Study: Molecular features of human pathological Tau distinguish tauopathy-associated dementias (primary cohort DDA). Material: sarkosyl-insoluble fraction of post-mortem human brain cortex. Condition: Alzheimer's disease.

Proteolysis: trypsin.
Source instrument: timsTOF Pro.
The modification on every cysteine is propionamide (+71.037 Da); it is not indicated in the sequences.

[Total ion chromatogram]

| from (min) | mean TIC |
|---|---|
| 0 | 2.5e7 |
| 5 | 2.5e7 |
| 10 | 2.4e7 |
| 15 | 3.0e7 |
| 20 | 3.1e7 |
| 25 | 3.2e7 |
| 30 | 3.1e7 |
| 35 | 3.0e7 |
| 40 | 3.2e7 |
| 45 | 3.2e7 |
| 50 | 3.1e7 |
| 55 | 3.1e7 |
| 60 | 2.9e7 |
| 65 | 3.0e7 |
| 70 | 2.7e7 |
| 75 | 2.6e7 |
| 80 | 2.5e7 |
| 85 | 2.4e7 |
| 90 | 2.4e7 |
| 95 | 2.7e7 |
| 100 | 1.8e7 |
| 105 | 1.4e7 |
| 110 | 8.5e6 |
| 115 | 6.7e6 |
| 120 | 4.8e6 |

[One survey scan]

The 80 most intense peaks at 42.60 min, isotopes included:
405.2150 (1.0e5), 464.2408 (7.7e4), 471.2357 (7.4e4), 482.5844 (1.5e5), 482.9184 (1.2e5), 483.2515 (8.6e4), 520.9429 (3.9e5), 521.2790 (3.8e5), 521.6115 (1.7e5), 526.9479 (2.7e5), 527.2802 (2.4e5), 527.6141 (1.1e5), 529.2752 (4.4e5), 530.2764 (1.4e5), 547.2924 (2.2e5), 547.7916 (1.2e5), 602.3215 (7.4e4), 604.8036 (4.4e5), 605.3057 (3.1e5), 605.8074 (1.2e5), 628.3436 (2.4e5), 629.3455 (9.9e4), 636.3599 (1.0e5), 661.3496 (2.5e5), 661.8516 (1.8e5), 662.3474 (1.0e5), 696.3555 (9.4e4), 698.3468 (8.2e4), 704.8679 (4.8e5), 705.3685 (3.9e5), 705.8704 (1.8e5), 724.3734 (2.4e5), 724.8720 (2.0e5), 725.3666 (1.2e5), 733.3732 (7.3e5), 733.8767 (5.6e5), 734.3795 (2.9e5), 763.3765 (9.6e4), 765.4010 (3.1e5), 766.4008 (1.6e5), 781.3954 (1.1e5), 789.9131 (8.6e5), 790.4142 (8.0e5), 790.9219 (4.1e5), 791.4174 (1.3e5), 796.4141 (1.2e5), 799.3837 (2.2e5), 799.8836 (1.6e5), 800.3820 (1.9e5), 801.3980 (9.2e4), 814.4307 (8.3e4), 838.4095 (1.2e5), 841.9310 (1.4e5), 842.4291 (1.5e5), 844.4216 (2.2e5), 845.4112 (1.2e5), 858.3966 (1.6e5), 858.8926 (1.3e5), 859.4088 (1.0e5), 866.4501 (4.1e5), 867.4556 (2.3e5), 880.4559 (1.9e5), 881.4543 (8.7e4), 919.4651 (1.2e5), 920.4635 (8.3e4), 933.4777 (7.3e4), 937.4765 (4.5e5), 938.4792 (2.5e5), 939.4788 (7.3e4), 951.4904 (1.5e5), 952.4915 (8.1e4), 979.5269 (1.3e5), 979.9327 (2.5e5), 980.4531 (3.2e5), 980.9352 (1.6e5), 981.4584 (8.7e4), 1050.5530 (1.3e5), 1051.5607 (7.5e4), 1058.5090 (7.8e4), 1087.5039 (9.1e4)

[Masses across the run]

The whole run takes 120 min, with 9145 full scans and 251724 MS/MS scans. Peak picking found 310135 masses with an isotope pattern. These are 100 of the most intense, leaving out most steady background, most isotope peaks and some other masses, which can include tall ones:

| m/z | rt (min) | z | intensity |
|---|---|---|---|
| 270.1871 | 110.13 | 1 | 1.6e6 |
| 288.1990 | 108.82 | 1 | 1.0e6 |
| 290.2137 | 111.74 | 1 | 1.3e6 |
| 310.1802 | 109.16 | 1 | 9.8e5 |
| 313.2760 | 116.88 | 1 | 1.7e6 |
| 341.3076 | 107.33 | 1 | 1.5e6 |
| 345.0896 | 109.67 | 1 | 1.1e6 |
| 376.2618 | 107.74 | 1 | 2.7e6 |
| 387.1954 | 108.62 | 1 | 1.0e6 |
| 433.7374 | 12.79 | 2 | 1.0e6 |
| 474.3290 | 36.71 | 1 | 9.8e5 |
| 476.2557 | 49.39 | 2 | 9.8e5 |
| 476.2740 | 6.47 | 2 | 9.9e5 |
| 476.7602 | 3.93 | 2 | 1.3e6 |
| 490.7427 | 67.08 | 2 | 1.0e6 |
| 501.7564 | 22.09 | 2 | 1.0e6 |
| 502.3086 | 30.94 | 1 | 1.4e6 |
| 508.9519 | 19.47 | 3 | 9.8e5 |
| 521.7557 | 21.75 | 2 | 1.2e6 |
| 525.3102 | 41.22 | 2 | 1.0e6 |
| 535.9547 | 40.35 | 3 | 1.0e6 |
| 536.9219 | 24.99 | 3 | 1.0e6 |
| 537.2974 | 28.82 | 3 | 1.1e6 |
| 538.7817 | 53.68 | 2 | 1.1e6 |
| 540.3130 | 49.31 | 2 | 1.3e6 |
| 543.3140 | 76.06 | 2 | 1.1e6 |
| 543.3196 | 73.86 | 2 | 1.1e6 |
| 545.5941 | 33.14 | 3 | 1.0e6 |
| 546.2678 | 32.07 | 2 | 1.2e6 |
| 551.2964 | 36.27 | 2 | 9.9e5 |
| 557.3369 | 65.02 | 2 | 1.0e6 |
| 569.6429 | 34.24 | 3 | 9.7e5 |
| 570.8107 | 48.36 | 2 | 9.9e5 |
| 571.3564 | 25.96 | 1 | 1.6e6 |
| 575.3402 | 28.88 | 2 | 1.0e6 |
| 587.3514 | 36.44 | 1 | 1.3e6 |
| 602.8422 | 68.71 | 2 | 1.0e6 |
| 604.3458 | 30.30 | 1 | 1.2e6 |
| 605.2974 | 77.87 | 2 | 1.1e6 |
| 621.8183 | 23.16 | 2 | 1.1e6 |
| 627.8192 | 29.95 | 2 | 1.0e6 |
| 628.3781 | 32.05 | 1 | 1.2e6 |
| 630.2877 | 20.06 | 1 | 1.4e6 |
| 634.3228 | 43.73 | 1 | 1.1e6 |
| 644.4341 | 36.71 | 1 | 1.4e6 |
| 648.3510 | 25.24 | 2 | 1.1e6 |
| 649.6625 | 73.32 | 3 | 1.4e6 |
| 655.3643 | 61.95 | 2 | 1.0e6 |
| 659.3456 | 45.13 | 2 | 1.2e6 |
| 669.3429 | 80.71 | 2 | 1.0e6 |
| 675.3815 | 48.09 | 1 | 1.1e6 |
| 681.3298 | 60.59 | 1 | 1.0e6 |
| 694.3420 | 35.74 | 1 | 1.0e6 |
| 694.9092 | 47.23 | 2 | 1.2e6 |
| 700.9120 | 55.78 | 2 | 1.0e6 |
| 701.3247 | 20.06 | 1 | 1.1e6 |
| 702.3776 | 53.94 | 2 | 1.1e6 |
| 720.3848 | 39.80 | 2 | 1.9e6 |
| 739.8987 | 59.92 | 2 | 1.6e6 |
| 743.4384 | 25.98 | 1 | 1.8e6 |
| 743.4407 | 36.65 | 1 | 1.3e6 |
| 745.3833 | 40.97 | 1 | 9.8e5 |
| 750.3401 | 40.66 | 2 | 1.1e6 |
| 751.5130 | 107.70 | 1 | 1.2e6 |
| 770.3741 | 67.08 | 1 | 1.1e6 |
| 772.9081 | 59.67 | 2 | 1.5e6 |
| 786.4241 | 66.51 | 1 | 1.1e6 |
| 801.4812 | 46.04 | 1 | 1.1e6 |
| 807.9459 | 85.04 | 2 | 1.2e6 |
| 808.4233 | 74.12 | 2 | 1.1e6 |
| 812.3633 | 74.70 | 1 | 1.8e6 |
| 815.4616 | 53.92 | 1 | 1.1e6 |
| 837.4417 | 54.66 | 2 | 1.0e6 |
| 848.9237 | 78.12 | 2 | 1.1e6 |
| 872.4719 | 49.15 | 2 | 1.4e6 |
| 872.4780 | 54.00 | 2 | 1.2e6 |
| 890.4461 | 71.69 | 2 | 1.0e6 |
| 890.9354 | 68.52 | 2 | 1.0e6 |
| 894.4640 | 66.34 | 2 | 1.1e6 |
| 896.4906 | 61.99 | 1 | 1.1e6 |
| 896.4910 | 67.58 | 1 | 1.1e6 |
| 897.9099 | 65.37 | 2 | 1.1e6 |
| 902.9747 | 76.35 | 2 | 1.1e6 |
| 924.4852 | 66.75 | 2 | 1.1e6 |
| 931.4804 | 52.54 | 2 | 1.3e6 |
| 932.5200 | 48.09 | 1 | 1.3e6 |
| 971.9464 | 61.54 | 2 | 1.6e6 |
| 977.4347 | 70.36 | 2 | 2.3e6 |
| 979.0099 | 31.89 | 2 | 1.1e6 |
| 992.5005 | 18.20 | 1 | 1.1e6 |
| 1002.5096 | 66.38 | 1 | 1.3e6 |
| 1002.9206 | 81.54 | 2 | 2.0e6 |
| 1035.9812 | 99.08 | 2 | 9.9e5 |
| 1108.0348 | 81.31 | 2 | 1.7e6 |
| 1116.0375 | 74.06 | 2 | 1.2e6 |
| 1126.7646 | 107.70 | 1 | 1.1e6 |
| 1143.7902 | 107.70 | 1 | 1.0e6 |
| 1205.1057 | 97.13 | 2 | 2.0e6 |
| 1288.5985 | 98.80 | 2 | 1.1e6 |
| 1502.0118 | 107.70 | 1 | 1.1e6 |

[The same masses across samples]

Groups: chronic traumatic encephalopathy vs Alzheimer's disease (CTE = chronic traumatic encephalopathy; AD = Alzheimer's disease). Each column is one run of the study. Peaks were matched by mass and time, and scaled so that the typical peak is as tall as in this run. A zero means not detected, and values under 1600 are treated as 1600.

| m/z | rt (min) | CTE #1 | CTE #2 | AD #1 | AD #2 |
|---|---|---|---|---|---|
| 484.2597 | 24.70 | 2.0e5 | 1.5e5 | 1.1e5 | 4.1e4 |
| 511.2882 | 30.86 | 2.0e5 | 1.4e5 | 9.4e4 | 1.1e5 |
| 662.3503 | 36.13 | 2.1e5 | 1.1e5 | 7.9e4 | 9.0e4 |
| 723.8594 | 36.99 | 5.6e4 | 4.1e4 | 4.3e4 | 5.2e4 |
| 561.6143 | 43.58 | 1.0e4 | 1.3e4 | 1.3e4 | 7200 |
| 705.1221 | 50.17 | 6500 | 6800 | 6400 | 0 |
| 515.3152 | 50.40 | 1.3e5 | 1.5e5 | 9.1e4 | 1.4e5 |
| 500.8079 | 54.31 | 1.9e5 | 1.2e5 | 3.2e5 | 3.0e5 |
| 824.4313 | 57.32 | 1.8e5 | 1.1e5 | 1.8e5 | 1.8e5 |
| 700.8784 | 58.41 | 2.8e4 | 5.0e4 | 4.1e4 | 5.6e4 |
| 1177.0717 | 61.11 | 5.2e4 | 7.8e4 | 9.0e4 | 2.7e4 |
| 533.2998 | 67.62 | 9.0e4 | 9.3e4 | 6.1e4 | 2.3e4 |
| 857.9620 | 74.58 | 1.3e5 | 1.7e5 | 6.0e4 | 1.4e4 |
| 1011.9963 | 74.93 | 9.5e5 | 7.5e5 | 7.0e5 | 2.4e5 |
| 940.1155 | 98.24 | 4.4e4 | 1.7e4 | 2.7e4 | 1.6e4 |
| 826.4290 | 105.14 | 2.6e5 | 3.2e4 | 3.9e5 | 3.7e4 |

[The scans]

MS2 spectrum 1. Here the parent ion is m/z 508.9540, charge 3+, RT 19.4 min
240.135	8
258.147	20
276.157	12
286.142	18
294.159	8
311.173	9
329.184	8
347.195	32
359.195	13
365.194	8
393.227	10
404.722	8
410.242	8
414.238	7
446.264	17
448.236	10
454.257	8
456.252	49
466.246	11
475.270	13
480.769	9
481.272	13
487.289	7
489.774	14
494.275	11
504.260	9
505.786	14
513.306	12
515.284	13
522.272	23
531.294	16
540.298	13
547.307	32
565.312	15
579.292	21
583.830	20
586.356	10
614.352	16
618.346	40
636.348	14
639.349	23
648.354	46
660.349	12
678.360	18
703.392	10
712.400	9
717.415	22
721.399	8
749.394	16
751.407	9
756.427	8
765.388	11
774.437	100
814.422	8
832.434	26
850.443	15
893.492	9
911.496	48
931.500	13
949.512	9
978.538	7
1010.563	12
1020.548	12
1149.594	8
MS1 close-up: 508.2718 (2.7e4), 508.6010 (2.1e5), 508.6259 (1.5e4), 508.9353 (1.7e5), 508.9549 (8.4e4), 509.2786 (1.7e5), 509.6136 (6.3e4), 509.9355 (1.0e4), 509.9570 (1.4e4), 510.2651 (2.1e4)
Possible peptides:
  TKEGVVHGVATVAEK - 0.99
Protein: Alpha-synuclein (SNCA, P37840)
Peak annotations: 258.147 (b5(2+)), 276.157 (y2), 286.142 (internal-EGV), 294.159 (internal-VHG), 329.184 (y3-18), 347.195 (y3), 359.195 (b3), 365.194 (internal-HGVA), 393.227 (internal-GVVH), 404.722 (b8(2+)), 414.238 (internal-KEGV), 446.264 (y4), 454.257 (b9(2+)), 456.252 (y9(2+)), 475.270 (y14(3+)), 480.769 (b10-18(2+)), 487.289 (a5), 489.774 (b10(2+)), 505.786 (y10(2+)), 515.284 (b5), 531.294 (b11-18(2+)), 540.298 (b11(2+)), 547.307 (y5), 583.830 (y12(2+)), 586.356 (a6), 614.352 (b6), 618.346 (y6), 639.349 (y13-18(2+)), 648.354 (y13(2+)), 703.392 (y14-18(2+)), 712.400 (y14(2+)), 717.415 (y7), 751.407 (b7), 756.427 (y8-18), 774.437 (y8), 893.492 (y9-18), 911.496 (y9), 978.538 (b10), 1010.563 (y10)

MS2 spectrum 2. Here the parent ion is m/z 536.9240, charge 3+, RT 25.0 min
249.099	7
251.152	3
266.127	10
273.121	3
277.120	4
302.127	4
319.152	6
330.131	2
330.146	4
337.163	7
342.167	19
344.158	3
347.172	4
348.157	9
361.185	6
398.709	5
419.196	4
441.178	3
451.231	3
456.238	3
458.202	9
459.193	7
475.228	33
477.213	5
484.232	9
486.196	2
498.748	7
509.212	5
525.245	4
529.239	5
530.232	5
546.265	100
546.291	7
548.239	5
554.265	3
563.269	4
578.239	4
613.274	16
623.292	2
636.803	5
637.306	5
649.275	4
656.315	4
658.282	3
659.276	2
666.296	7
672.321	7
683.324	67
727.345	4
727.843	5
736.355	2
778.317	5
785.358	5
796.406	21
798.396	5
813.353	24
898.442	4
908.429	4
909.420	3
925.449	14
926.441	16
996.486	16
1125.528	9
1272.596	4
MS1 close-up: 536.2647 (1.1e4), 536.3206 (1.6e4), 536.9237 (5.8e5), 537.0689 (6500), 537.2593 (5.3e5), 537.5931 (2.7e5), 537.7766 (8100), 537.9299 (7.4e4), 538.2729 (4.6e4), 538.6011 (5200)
Possible peptides:
  HQAFEAELHANADR - 0.99
Protein: Spectrin alpha chain, non-erythrocytic 1 (SPTAN1, Q13813)
Peak annotations: 249.099 (b2-17), 251.152 (internal-LH), 266.127 (b2), 273.121 (y2-17), 277.120 (internal-FE), 319.152 (b3-18), 330.131 (internal-EAE), 330.146 (internal-AFE-18), 337.163 (b3), 342.167 (y6(2+)), 344.158 (y3-17), 347.172 (internal-QAF), 348.157 (internal-AFE), 361.185 (y3), 398.709 (y7(2+)), 419.196 (internal-AFEA), 451.231 (internal-AELH), 456.238 (a4), 458.202 (y4-17), 475.228 (y4), 484.232 (b4), 498.748 (y9(2+)), 529.239 (y5-17), 546.265 (y5), 554.265 (y10-18(2+)), 563.269 (y10(2+)), 613.274 (b5), 636.803 (y11(2+)), 637.306 (y11(2+)+i), 666.296 (b6-18), 672.321 (y12(2+)), 683.324 (y6), 727.345 (y13-18(2+)), 727.843 (y13-17(2+)), 736.355 (y13(2+)), 785.358 (a7), 796.406 (y7), 813.353 (b7), 898.442 (a8), 908.429 (b8-18), 909.420 (b8-17), 925.449 (y8), 926.441 (b8), 996.486 (y9), 1125.528 (y10), 1272.596 (y11)

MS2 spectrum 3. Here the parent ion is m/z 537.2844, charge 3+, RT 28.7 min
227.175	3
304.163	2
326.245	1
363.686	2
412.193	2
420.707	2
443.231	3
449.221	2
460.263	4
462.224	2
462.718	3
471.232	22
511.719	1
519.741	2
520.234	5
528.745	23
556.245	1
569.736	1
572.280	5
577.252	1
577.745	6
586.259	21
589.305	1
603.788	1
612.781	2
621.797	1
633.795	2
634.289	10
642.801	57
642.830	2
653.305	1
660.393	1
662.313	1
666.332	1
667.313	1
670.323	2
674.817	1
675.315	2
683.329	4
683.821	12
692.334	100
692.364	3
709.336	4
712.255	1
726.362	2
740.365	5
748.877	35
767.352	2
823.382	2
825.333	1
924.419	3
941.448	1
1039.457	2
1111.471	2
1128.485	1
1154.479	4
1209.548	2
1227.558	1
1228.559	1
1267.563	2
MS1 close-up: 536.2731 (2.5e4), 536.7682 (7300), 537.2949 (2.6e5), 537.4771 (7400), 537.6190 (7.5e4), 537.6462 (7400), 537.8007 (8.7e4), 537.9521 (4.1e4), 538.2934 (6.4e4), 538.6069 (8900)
Possible peptides:
  ILVLDDTNHERER - 0.99
Protein: 2',3'-cyclic-nucleotide 3'-phosphodiesterase (CNP, P09543)
Peak annotations: 227.175 (b2), 304.163 (y2), 326.245 (b3), 363.686 (y5(2+)), 412.193 (y6-17(2+)), 420.707 (y6(2+)), 460.263 (y3), 462.224 (y7-18(2+)), 462.718 (y7-17(2+)), 471.232 (y7(2+)), 519.741 (y8-18(2+)), 520.234 (y8-17(2+)), 528.745 (y8(2+)), 572.280 (y4-17), 577.252 (y9-18(2+)), 577.745 (y9-17(2+)), 586.259 (y9(2+)), 589.305 (y4), 633.795 (y10-18(2+)), 634.289 (y10-17(2+)), 642.801 (y10(2+)), 683.329 (y11-18(2+)), 683.821 (y11-17(2+)), 692.334 (y11(2+)), 709.336 (y5-17), 726.362 (y5), 740.365 (y12-17(2+)), 748.877 (y12(2+)), 823.382 (y6-17), 941.448 (y7), 1039.457 (y8-17), 1154.479 (y9-17), 1267.563 (y10-17)

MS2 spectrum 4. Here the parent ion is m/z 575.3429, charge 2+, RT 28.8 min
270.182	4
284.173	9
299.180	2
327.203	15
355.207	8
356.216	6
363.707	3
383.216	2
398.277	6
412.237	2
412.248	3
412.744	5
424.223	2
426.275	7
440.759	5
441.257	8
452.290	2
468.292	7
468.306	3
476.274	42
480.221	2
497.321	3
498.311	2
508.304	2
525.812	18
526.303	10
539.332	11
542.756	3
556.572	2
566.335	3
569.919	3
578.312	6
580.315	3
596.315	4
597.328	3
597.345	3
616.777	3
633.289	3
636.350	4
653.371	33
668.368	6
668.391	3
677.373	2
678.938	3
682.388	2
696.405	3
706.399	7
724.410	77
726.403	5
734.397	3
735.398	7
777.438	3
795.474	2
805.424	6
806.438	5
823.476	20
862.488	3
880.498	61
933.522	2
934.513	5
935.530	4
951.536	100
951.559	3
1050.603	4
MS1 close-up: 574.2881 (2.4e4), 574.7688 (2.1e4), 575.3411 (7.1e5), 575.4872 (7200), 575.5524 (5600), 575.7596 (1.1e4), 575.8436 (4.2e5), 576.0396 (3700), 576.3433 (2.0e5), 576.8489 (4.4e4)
Possible peptides:
  VVAGVANALAHK - 0.99
Protein: Hemoglobin subunit beta (HBB, P68871) (or a close relative)
Peak annotations: 270.182 (b3), 284.173 (y2), 327.203 (b4), 355.207 (y3), 398.277 (a5), 412.248 (y8(2+)), 426.275 (b5), 440.759 (y9(2+)), 468.292 (y4), 476.274 (y10(2+)), 525.812 (y11(2+)), 539.332 (y5), 566.335 (p-18(2+)), 636.350 (y6-17), 653.371 (y6), 682.388 (b8), 724.410 (y7), 795.474 (b9), 806.438 (y8-17), 823.476 (y8), 880.498 (y9), 934.513 (y10-17), 951.536 (y10), 1050.603 (y11)

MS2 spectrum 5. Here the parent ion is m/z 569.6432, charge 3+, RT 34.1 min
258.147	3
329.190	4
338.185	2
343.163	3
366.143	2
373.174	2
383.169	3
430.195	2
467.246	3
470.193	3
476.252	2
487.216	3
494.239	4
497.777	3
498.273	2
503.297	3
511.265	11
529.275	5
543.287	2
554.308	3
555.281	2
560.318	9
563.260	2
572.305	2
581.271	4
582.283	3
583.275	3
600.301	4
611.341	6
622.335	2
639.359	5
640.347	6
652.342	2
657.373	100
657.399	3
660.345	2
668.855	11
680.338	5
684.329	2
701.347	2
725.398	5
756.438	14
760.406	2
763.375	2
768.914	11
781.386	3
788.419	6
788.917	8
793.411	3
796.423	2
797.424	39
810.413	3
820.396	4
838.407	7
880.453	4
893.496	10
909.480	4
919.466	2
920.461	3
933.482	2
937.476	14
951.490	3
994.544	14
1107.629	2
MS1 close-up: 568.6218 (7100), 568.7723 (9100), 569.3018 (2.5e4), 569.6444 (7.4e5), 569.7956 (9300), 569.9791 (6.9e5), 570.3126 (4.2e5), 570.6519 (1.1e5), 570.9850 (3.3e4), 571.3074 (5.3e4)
Possible peptides:
  IGSLDNITHVPGGGNKK - 0.99
Protein: Microtubule-associated protein tau (MAPT, P10636)
Peak annotations: 258.147 (b3), 329.190 (y7(2+)), 338.185 (internal-THV), 343.163 (internal-LDN), 373.174 (internal-GSLD), 383.169 (internal-PGGGN), 430.195 (internal-SLDN), 467.246 (b9-18(2+)), 476.252 (b9(2+)), 497.777 (y10(2+)), 503.297 (y5), 511.265 (internal-PGGGNK), 543.287 (y6-17), 560.318 (y6), 572.305 (a6), 582.283 (b6-18), 583.275 (b6-17), 600.301 (b6), 611.341 (y12(2+)), 622.335 (b13-18(2+)), 640.347 (y7-17), 657.373 (y7), 660.345 (y13-17(2+)), 668.855 (y13(2+)), 725.398 (y14(2+)), 756.438 (y8), 760.406 (y15-17(2+)), 768.914 (y15(2+)), 788.419 (y16-18(2+)), 788.917 (y16-17(2+)), 796.423 (b8-18), 797.424 (y16(2+)), 893.496 (y9), 933.482 (b9-18), 951.490 (b9), 994.544 (y10), 1107.629 (y11)

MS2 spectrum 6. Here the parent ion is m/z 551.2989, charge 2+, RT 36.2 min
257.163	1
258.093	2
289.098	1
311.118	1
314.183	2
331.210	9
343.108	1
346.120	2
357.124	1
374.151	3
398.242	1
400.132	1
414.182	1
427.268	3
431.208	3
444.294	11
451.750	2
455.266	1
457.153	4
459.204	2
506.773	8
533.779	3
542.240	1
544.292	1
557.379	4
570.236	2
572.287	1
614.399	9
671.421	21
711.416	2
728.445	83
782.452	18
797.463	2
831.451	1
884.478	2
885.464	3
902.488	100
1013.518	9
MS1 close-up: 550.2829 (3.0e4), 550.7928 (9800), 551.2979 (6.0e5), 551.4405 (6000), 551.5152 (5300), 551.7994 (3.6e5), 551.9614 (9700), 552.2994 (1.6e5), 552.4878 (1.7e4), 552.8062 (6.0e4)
Possible peptides:
  AQCGGGLLGVR - 0.99
Protein: Versican core protein (VCAN, P13611)
Peak annotations: 257.163 (y2-17), 289.098 (internal-CGG), 314.183 (y3-17), 331.210 (y3), 346.120 (internal-CGGG), 357.124 (b3-17), 374.151 (b3), 427.268 (y4-17), 444.294 (y4), 451.750 (y9(2+)), 557.379 (y5), 614.399 (y6), 671.421 (y7), 711.416 (y8-17), 728.445 (y8), 885.464 (y9-17), 902.488 (y9), 1013.518 (y10-17)

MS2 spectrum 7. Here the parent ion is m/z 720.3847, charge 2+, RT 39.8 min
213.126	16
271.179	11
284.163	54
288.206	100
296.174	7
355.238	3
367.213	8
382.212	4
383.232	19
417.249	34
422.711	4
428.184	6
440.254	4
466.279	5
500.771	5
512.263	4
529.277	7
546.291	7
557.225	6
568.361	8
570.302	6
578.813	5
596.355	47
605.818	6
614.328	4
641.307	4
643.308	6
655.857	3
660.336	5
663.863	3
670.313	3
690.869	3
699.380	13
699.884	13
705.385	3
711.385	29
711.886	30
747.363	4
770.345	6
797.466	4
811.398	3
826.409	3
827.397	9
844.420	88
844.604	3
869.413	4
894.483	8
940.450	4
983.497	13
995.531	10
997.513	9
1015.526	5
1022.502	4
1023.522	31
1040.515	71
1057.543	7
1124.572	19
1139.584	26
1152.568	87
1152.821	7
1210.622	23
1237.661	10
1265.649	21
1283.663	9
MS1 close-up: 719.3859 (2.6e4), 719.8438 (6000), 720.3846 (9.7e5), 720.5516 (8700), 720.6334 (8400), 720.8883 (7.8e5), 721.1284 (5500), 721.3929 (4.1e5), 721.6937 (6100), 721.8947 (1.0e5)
Possible peptides:
  [Acetyl]-AVAVGRPSNEELR - 0.99
Protein: Septin-11 (SEPTIN11, Q9NVA2)
Peak annotations: 213.126 (b2), 271.179 (y2-17), 284.163 (b3), 288.206 (y2), 355.238 (a4), 382.212 (b8-17(2+)), 383.232 (b4), 417.249 (y3), 422.711 (y7(2+)), 440.254 (b5), 500.771 (y8(2+)), 512.263 (b10(2+)), 529.277 (y9(2+)), 546.291 (y4), 557.225 (internal-PSNEE), 568.361 (a6), 570.302 (y10-17(2+)), 578.813 (y10(2+)), 596.355 (b6), 605.818 (y11-17(2+)), 614.328 (y11(2+)), 643.308 (y5-17), 660.336 (y5), 663.863 (y12(2+)), 711.385 (p-18(2+)), 711.886 (p-17(2+)), 747.363 (y6), 826.409 (y7-18), 827.397 (y7-17), 844.420 (y7), 894.483 (b9), 983.497 (y8-17), 995.531 (a10), 1023.522 (b10), 1040.515 (y9-17), 1057.543 (y9), 1124.572 (a11), 1139.584 (y10-17), 1152.568 (b11), 1210.622 (y11-17), 1237.661 (a12), 1265.649 (b12)

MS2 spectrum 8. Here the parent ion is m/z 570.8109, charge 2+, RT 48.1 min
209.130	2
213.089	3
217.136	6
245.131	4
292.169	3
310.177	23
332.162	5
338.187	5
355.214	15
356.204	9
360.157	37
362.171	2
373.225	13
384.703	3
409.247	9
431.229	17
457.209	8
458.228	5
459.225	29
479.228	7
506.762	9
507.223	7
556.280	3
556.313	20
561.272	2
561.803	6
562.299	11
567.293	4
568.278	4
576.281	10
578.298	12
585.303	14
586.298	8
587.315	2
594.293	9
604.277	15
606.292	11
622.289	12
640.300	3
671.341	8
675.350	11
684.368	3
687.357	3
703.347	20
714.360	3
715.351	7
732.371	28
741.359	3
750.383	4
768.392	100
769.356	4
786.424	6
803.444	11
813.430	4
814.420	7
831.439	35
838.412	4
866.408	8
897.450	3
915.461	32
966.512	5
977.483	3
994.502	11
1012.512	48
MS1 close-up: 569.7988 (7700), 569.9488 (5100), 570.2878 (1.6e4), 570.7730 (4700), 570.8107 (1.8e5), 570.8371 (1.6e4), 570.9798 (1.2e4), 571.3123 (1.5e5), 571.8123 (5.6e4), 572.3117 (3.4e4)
Possible peptides:
  KPFPDFVYK - 0.99
Protein: Dihydropyrimidinase-related protein 2 (DPYSL2, Q16555)
Peak annotations: 209.130 (b2-17), 245.131 (internal-PF), 310.177 (y2), 355.214 (b3-18), 360.157 (internal-FPD), 362.171 (internal-DFV), 373.225 (b3), 384.703 (y6(2+)), 409.247 (y3), 457.209 (internal-PFPD), 459.225 (internal-PDFV), 506.762 (y8(2+)), 507.223 (internal-FPDF), 556.313 (y4), 561.803 (p-18(2+)), 562.299 (p-17(2+)), 567.293 (b5-18), 568.278 (b5-17), 585.303 (b5), 604.277 (internal-PFPDF), 622.289 (internal-PDFVY), 671.341 (y5), 703.347 (internal-PFPDFV), 714.360 (b6-18), 715.351 (b6-17), 732.371 (b6), 750.383 (y6-18), 768.392 (y6), 803.444 (a7), 813.430 (b7-18), 814.420 (b7-17), 831.439 (b7), 897.450 (y7-18), 915.461 (y7), 966.512 (a8), 977.483 (b8-17), 994.502 (b8), 1012.512 (y8)

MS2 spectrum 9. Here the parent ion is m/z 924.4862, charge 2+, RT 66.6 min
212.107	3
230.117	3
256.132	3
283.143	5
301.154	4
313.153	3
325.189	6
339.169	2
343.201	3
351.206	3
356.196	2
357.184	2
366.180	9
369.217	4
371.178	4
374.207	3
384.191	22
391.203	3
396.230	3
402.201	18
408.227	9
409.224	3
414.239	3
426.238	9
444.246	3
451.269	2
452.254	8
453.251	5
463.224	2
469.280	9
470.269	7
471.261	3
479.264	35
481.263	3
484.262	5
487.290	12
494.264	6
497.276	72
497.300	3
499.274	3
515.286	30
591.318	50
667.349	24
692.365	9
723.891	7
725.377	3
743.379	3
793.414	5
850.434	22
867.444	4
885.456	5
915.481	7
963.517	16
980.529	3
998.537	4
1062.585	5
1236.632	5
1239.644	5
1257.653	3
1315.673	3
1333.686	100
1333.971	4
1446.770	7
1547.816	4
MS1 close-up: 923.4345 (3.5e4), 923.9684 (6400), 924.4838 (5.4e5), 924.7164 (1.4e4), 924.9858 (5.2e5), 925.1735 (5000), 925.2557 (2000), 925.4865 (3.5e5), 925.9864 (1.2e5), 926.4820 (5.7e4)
Possible peptides:
  GATATLPCVLGTTPPSYK - 0.99
Protein: Hyaluronan and proteoglycan link protein 2 (HAPLN2, Q9GZV7)
Peak annotations: 212.107 (b3-18), 230.117 (b3), 283.143 (b4-18), 301.154 (b4), 371.178 (internal-PCV), 374.207 (a5), 384.191 (b5-18), 402.201 (b5), 484.262 (internal-LPCV), 487.290 (a6), 494.264 (y4), 497.276 (b6-18), 515.286 (b6), 591.318 (y5), 667.349 (y12(2+)), 692.365 (y6), 723.891 (y13(2+)), 793.414 (y7), 850.434 (y8), 867.444 (b9-18), 885.456 (b9), 915.481 (p-18(2+)), 963.517 (y9), 980.529 (b10-18), 998.537 (b10), 1062.585 (y10), 1236.632 (y11), 1239.644 (b13-18), 1257.653 (b13), 1315.673 (y12-18), 1333.686 (y12), 1446.770 (y13), 1547.816 (y14)

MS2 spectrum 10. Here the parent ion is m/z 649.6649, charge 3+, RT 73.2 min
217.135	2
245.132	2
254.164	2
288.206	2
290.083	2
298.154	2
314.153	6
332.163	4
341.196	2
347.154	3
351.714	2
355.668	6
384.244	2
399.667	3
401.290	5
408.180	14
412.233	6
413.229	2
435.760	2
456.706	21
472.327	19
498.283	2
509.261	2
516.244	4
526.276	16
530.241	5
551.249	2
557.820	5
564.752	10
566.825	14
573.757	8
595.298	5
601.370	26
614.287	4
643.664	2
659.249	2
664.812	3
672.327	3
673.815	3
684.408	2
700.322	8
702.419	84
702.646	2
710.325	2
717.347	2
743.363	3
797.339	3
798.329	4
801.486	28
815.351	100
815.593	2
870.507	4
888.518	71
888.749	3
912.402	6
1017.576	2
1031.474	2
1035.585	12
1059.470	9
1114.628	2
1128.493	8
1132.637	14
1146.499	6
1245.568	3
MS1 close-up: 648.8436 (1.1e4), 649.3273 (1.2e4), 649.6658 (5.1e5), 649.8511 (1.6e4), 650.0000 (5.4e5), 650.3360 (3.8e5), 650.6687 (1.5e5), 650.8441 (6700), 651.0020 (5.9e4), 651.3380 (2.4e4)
Possible peptides:
  RPSANCDPFSVTEALIR - 0.99
Protein: Glutamine synthetase (GLUL, P15104)
Peak annotations: 217.135 (internal-PF-28), 245.132 (internal-PF), 254.164 (b2), 288.206 (y2), 290.083 (internal-CD), 314.153 (internal-PFS-18), 332.163 (internal-PFS), 341.196 (b3), 351.714 (y6(2+)), 399.667 (b7-17(2+)), 401.290 (y3), 408.180 (b7(2+)), 412.233 (b4), 435.760 (y8-18(2+)), 456.706 (b8(2+)), 472.327 (y4), 498.283 (a5), 526.276 (b5), 530.241 (b9(2+)), 557.820 (y10-18(2+)), 564.752 (b10-18(2+)), 566.825 (y10(2+)), 573.757 (b10(2+)), 601.370 (y5), 614.287 (b11-18(2+)), 643.664 (p-18(3+)), 659.249 (internal-PSANCD), 664.812 (b12-18(2+)), 672.327 (a6), 673.815 (b12(2+)), 684.408 (y6-18), 700.322 (b6), 702.419 (y6), 797.339 (b7-18), 798.329 (b7-17), 801.486 (y7), 815.351 (b7), 870.507 (y8-18), 888.518 (y8), 912.402 (b8), 1017.576 (y9-18), 1031.474 (a9), 1035.585 (y9), 1059.470 (b9), 1114.628 (y10-18), 1128.493 (b10-18), 1132.637 (y10), 1146.499 (b10), 1245.568 (b11)

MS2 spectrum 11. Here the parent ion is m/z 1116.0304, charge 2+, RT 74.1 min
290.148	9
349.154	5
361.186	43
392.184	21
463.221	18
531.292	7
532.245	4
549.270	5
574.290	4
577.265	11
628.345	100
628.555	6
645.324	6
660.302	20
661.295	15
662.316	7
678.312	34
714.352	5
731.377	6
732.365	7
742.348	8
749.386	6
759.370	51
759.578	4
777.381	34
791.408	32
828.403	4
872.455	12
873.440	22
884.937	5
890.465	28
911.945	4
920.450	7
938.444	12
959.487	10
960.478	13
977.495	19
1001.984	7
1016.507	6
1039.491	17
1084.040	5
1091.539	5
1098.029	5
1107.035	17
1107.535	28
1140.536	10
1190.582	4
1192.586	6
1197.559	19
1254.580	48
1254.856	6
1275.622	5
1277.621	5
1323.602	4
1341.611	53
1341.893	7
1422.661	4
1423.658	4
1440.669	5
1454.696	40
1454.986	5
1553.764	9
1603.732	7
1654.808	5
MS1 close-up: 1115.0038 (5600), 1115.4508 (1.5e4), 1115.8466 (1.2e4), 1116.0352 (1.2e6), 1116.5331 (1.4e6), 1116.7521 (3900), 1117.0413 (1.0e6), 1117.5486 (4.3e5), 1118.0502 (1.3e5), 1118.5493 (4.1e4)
Possible peptides:
  DLYANTVLSGGTTM[Oxidation]YPGIADR - 0.99
Protein: Actin, cytoplasmic 2 (ACTG1, P63261) (or a close relative)
Peak annotations: 290.148 (y2), 349.154 (internal-YAN), 361.186 (y3), 392.184 (b3), 463.221 (b4), 531.292 (y5), 549.270 (a5), 577.265 (b5), 628.345 (y6), 660.302 (b6-18), 662.316 (y13-18(2+)), 678.312 (b6), 749.386 (a7), 759.370 (b7-18), 777.381 (b7), 791.408 (y7), 872.455 (b8-18), 873.440 (b8-17), 884.937 (y17(2+)), 890.465 (b8), 911.945 (y18-17(2+)), 920.450 (y18(2+)), 938.444 (y8), 959.487 (b9-18), 960.478 (b9-17), 977.495 (b9), 1001.984 (y19(2+)), 1016.507 (b10-18), 1039.491 (y9), 1084.040 (p-64(2+)), 1091.539 (b11), 1107.035 (p-18(2+)), 1107.535 (p-17(2+)), 1140.536 (y10), 1190.582 (y12-64), 1192.586 (b12), 1197.559 (y11), 1254.580 (y12), 1275.622 (b13-18), 1277.621 (y13-64), 1323.602 (y13-18), 1341.611 (y13), 1422.661 (b14-18), 1423.658 (b14-17), 1440.669 (b14), 1454.696 (y14), 1553.764 (y15), 1603.732 (b15), 1654.808 (y16)

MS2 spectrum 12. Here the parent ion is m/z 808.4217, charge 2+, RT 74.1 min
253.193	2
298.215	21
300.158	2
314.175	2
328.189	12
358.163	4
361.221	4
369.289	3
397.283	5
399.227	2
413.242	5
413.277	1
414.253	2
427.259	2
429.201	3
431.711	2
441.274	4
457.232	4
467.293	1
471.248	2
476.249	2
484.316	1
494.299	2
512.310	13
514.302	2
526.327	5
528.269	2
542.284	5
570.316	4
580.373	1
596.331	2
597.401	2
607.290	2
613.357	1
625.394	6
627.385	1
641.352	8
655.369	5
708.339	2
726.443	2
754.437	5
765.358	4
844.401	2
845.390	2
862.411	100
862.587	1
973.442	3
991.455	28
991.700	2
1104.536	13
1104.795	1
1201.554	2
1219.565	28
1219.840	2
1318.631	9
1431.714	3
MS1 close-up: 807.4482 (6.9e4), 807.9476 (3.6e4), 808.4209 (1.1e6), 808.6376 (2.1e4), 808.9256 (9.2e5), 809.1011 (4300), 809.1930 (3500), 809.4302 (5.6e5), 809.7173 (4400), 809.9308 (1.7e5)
Possible peptides:
  AILVDLEPGTMDSVR - 0.99
Protein: Tubulin beta-2A chain (TUBB2A, Q13885) (or a close relative)
Peak annotations: 298.215 (b3), 328.189 (internal-LVD), 358.163 (internal-DLE), 361.221 (y3), 369.289 (a4), 397.283 (b4), 431.711 (y8(2+)), 441.274 (internal-ILVD), 457.232 (internal-VDLE), 476.249 (y4), 484.316 (a5), 494.299 (b5-18), 512.310 (b5), 597.401 (a6), 607.290 (y5), 625.394 (b6), 708.339 (y6), 726.443 (a7), 754.437 (b7), 765.358 (y7), 844.401 (y8-18), 845.390 (y8-17), 862.411 (y8), 973.442 (y9-18), 991.455 (y9), 1104.536 (y10), 1201.554 (y11-18), 1219.565 (y11), 1318.631 (y12), 1431.714 (y13)

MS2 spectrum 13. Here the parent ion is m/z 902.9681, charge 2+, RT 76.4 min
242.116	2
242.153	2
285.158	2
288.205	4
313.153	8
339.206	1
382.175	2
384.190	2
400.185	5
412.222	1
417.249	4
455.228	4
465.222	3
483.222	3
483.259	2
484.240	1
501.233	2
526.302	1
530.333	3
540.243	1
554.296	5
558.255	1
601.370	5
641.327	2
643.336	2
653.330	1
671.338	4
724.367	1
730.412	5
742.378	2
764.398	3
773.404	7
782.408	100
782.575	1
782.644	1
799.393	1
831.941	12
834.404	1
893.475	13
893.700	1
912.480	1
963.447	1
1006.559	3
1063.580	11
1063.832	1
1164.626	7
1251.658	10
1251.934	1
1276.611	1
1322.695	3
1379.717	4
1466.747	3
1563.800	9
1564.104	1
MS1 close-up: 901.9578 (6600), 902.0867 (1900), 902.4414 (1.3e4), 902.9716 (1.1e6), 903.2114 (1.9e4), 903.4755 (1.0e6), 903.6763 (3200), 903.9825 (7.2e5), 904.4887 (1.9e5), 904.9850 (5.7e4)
Possible peptides:
  AAVPSGASTGIYEALELR - 0.90
Protein: Alpha-enolase (ENO1, P06733) (or a close relative)
Peak annotations: 242.116 (internal-PSG), 242.153 (b3), 288.205 (y2), 313.153 (internal-PSGA), 339.206 (b4), 400.185 (internal-PSGAS), 417.249 (y3), 483.259 (b6), 501.233 (internal-PSGAST), 526.302 (a7), 530.333 (y4), 554.296 (b7), 601.370 (y5), 641.327 (b8), 653.330 (y12-17(2+)), 724.367 (b9-18), 730.412 (y6), 742.378 (b9), 773.404 (y15-18(2+)), 782.408 (y15(2+)), 799.393 (b10), 831.941 (y16(2+)), 893.475 (y7), 912.480 (b11), 1006.559 (y8), 1063.580 (y9), 1164.626 (y10), 1251.658 (y11), 1322.695 (y12), 1379.717 (y13), 1466.747 (y14), 1563.800 (y15)

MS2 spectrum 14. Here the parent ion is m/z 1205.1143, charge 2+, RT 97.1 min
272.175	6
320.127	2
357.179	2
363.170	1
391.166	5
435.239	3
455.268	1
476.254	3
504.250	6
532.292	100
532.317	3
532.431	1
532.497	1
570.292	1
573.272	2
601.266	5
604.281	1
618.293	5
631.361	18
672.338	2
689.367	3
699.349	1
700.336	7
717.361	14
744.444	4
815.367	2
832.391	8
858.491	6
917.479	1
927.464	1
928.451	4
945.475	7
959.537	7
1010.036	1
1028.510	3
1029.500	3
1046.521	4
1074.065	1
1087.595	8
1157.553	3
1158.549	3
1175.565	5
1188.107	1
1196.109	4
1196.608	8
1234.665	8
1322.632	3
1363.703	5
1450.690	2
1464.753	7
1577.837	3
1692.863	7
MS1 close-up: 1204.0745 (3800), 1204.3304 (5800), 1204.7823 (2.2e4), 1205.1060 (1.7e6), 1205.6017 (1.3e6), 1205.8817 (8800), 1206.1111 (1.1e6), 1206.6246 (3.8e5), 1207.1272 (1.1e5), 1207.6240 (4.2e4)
Possible peptides:
  FDGALNVDLTEFQTNLVPYPR - 0.99
Protein: Tubulin alpha-1B chain (TUBA1B, P68363) (or a close relative)
Peak annotations: 272.175 (y2), 320.127 (b3), 357.179 (internal-DGAL), 363.170 (a4), 391.166 (b4), 435.239 (y3), 476.254 (a5), 504.250 (b5), 532.292 (y4), 601.266 (b6-17), 618.293 (b6), 631.361 (y5), 689.367 (a7), 699.349 (b7-18), 700.336 (b7-17), 717.361 (b7), 744.444 (y6), 815.367 (b8-17), 832.391 (b8), 858.491 (y7), 917.479 (a9), 927.464 (b9-18), 928.451 (b9-17), 945.475 (b9), 959.537 (y8), 1010.036 (y17(2+)), 1028.510 (b10-18), 1029.500 (b10-17), 1046.521 (b10), 1074.065 (y19(2+)), 1087.595 (y9), 1157.553 (b11-18), 1158.549 (b11-17), 1175.565 (b11), 1196.109 (p-18(2+)), 1196.608 (p-17(2+)), 1234.665 (y10), 1322.632 (b12), 1363.703 (y11), 1450.690 (b13), 1464.753 (y12), 1577.837 (y13), 1692.863 (y14)

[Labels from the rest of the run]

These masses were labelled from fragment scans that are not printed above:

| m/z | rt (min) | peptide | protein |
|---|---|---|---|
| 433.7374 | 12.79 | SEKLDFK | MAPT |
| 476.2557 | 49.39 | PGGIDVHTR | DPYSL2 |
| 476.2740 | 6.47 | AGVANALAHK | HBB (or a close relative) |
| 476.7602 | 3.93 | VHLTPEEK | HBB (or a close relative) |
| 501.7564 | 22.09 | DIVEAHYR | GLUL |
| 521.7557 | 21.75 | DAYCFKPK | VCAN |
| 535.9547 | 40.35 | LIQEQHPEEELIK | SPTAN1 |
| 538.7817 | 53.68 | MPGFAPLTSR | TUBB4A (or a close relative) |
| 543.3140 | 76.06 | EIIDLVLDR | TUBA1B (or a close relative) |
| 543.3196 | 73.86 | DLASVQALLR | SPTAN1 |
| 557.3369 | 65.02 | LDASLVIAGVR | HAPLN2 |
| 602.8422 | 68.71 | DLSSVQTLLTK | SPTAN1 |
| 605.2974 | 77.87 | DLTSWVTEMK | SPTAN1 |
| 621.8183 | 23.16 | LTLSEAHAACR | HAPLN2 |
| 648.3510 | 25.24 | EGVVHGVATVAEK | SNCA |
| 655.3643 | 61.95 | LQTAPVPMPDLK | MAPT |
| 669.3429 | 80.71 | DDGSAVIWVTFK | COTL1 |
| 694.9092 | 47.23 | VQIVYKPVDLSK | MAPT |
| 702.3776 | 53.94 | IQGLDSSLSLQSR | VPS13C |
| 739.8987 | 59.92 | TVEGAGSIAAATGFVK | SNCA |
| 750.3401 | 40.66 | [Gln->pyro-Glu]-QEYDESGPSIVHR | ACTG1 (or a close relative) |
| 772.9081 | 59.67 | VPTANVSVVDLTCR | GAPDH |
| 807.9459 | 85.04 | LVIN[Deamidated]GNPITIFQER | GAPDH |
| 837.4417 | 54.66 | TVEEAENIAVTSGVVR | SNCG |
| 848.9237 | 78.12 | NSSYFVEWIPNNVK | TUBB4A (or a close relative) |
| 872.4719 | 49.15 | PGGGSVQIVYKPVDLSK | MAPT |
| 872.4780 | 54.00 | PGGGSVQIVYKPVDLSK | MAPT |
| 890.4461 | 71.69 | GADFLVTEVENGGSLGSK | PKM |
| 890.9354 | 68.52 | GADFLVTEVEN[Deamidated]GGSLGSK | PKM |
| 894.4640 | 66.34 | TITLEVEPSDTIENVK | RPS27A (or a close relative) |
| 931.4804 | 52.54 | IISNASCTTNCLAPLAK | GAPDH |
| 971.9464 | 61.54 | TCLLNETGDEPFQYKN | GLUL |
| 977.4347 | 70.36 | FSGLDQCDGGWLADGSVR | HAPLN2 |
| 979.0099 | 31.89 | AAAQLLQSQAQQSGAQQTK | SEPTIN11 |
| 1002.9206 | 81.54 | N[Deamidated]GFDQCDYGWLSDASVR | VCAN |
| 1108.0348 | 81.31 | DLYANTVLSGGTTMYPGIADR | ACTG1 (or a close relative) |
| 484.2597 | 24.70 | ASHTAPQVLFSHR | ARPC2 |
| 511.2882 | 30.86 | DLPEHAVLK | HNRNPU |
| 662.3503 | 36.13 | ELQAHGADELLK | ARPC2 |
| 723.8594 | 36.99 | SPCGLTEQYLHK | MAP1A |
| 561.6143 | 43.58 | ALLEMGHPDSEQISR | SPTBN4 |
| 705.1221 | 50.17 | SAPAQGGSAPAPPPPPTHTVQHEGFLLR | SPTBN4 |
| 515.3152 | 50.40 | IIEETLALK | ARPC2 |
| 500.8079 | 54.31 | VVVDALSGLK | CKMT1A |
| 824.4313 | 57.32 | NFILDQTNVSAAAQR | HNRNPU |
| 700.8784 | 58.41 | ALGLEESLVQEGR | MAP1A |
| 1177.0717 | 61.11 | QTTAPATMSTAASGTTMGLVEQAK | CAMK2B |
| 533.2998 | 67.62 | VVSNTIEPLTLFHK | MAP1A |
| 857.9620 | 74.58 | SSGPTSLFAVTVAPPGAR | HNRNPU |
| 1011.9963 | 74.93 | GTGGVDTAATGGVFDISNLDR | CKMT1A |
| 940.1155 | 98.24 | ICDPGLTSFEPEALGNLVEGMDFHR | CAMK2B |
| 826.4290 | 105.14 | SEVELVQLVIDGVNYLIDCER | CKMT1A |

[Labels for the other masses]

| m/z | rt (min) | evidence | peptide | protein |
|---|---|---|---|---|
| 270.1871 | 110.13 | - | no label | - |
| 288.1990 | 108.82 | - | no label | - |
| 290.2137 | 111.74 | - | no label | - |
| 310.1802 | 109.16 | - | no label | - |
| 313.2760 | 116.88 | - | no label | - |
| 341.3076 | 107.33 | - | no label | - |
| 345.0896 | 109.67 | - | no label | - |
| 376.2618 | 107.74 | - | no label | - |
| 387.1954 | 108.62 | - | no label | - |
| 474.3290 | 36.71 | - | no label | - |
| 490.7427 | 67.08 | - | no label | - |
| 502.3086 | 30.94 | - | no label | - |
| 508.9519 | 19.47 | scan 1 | TKEGVVHGVATVAEK | SNCA |
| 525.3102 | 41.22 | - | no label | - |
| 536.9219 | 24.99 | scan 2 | HQAFEAELHANADR | SPTAN1 |
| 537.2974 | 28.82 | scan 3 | ILVLDDTNHERER | CNP |
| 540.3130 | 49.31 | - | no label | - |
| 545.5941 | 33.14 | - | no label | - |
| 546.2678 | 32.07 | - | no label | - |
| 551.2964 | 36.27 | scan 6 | AQCGGGLLGVR | VCAN |
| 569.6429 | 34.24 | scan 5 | IGSLDNITHVPGGGNKK | MAPT |
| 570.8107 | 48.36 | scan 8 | KPFPDFVYK | DPYSL2 |
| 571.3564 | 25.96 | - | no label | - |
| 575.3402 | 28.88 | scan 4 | VVAGVANALAHK | HBB (or a close relative) |
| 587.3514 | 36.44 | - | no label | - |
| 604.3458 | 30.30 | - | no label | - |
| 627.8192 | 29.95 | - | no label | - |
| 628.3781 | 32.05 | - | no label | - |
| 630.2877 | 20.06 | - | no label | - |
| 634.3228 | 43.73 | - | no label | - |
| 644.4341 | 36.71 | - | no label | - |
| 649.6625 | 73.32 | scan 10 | RPSANCDPFSVTEALIR | GLUL |
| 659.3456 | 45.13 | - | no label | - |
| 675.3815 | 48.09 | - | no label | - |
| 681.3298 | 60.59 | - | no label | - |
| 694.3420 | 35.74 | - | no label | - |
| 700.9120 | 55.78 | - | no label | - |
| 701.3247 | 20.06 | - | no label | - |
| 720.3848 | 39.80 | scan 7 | [Acetyl]-AVAVGRPSNEELR | SEPTIN11 |
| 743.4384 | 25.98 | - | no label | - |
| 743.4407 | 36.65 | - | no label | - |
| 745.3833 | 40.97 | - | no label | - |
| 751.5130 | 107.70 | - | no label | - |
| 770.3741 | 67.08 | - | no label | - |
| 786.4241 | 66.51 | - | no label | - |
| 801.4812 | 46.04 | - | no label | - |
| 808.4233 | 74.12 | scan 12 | AILVDLEPGTMDSVR | TUBB2A (or a close relative) |
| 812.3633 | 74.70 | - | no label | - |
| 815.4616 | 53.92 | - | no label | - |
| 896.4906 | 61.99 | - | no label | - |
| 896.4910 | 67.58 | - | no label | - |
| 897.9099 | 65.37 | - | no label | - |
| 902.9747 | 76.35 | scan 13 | AAVPSGASTGIYEALELR | ENO1 (or a close relative) |
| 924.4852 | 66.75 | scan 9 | GATATLPCVLGTTPPSYK | HAPLN2 |
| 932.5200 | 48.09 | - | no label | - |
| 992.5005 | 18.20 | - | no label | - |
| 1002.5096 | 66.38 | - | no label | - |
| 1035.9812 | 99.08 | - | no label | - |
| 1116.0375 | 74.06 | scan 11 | DLYANTVLSGGTTM[Oxidation]YPGIADR | ACTG1 (or a close relative) |
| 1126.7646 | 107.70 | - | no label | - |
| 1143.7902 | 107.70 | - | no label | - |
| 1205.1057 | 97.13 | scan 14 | FDGALNVDLTEFQTNLVPYPR | TUBA1B (or a close relative) |
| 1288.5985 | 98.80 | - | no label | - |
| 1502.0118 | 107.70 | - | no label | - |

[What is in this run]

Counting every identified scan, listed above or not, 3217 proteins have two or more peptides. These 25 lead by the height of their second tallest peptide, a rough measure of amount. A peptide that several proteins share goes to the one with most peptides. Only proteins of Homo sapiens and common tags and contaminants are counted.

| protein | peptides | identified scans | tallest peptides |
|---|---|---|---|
| Glutamine synthetase (GLUL, P15104) | 64 | 516 | 1.6e6 1.4e6 1.0e6 |
| Alpha-synuclein (SNCA, P37840) | 32 | 261 | 1.6e6 1.4e6 1.1e6 |
| Glyceraldehyde-3-phosphate dehydrogenase (GAPDH, P04406) | 100 | 1349 | 1.5e6 1.3e6 1.3e6 |
| Hemoglobin subunit beta (HBB, P68871) | 47 | 564 | 1.6e6 1.3e6 1.2e6 |
| Microtubule-associated protein tau (MAPT, P10636) | 158 | 1958 | 1.4e6 1.2e6 1.0e6 |
| Actin, cytoplasmic 2 (ACTG1, P63261) | 122 | 1249 | 1.7e6 1.2e6 1.1e6 |
| Dihydropyrimidinase-related protein 2 (DPYSL2, Q16555) | 49 | 924 | 1.3e6 1.2e6 1.2e6 |
| Versican core protein (VCAN, P13611) | 81 | 619 | 2.0e6 1.2e6 9.9e5 |
| Spectrin alpha chain, non-erythrocytic 1 (SPTAN1, Q13813) | 511 | 3093 | 1.1e6 1.1e6 1.0e6 |
| Tubulin alpha-1B chain (TUBA1B, P68363) (or a close relative) | 132 | 1447 | 2.0e6 1.1e6 1.1e6 |
| Tubulin beta-4A chain (TUBB4A, P04350) | 119 | 839 | 1.1e6 1.1e6 9.0e5 |
| Hyaluronan and proteoglycan link protein 2 (HAPLN2, Q9GZV7) | 70 | 644 | 2.3e6 1.1e6 1.1e6 |
| Septin-11 (SEPTIN11, Q9NVA2) | 71 | 474 | 1.9e6 1.1e6 9.0e5 |
| Ubiquitin-ribosomal protein eS31 fusion protein (RPS27A, P62979) | 27 | 300 | 1.9e6 1.1e6 6.9e5 |
| 2',3'-cyclic-nucleotide 3'-phosphodiesterase (CNP, P09543) | 67 | 485 | 1.1e6 9.6e5 8.0e5 |
| Glial fibrillary acidic protein (GFAP, P14136) | 102 | 716 | 9.6e5 8.9e5 8.4e5 |
| Pyruvate kinase PKM (PKM, P14618) | 102 | 1050 | 1.0e6 8.6e5 8.2e5 |
| Creatine kinase B-type (CKB, P12277) | 67 | 589 | 9.0e5 8.6e5 7.5e5 |
| Calcium/calmodulin-dependent protein kinase type II subunit gamma (CAMK2G, Q13555) | 54 | 237 | 8.9e5 8.6e5 2.8e5 |
| Neurofilament light polypeptide (NEFL, P07196) | 84 | 562 | 9.0e5 8.4e5 6.5e5 |
| L-lactate dehydrogenase B chain (LDHB, P07195) | 54 | 336 | 1.0e6 8.1e5 7.1e5 |
| Alpha-enolase (ENO1, P06733) | 77 | 663 | 1.1e6 7.8e5 7.1e5 |
| Neurofilament medium polypeptide (NEFM, P07197) | 115 | 609 | 8.1e5 7.7e5 6.5e5 |
| Glutamate dehydrogenase 1, mitochondrial (GLUD1, P00367) | 101 | 862 | 9.6e5 7.3e5 6.4e5 |
| Ferritin heavy chain (FTH1, P02794) | 38 | 305 | 6.9e5 6.8e5 6.7e5 |

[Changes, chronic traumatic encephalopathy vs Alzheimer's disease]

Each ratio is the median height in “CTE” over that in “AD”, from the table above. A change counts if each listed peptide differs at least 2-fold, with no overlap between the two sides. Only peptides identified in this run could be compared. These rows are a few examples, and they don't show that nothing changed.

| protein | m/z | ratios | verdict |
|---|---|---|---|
| Actin-related protein 2/3 complex subunit 2 (ARPC2, O15144) | 484.2597, 515.3152, 662.3503 | 2.3, 1.2, 1.9 | no clear change |
| Heterogeneous nuclear ribonucleoprotein U (HNRNPU, Q00839) | 824.4313, 511.2882, 857.9620 | 0.81, 1.7, 4.1 | no clear change |
| Spectrin beta chain, non-erythrocytic 4 (SPTBN4, Q9H254) | 561.6143, 705.1221 | 1.1, 1.7 | no clear change |
| Calcium/calmodulin-dependent protein kinase type II subunit beta (CAMK2B, Q13554) | 1177.0717, 940.1155 | 1.1, 1.4 | no clear change |
| Microtubule-associated protein 1A (MAP1A, P78559) | 533.2998, 723.8594, 700.8784 | 2.2, 1, 0.8 | no clear change |
| Creatine kinase U-type, mitochondrial (CKMT1A, P12532) | 1011.9963, 826.4290, 500.8079 | 1.8, 0.68, 0.5 | no clear change |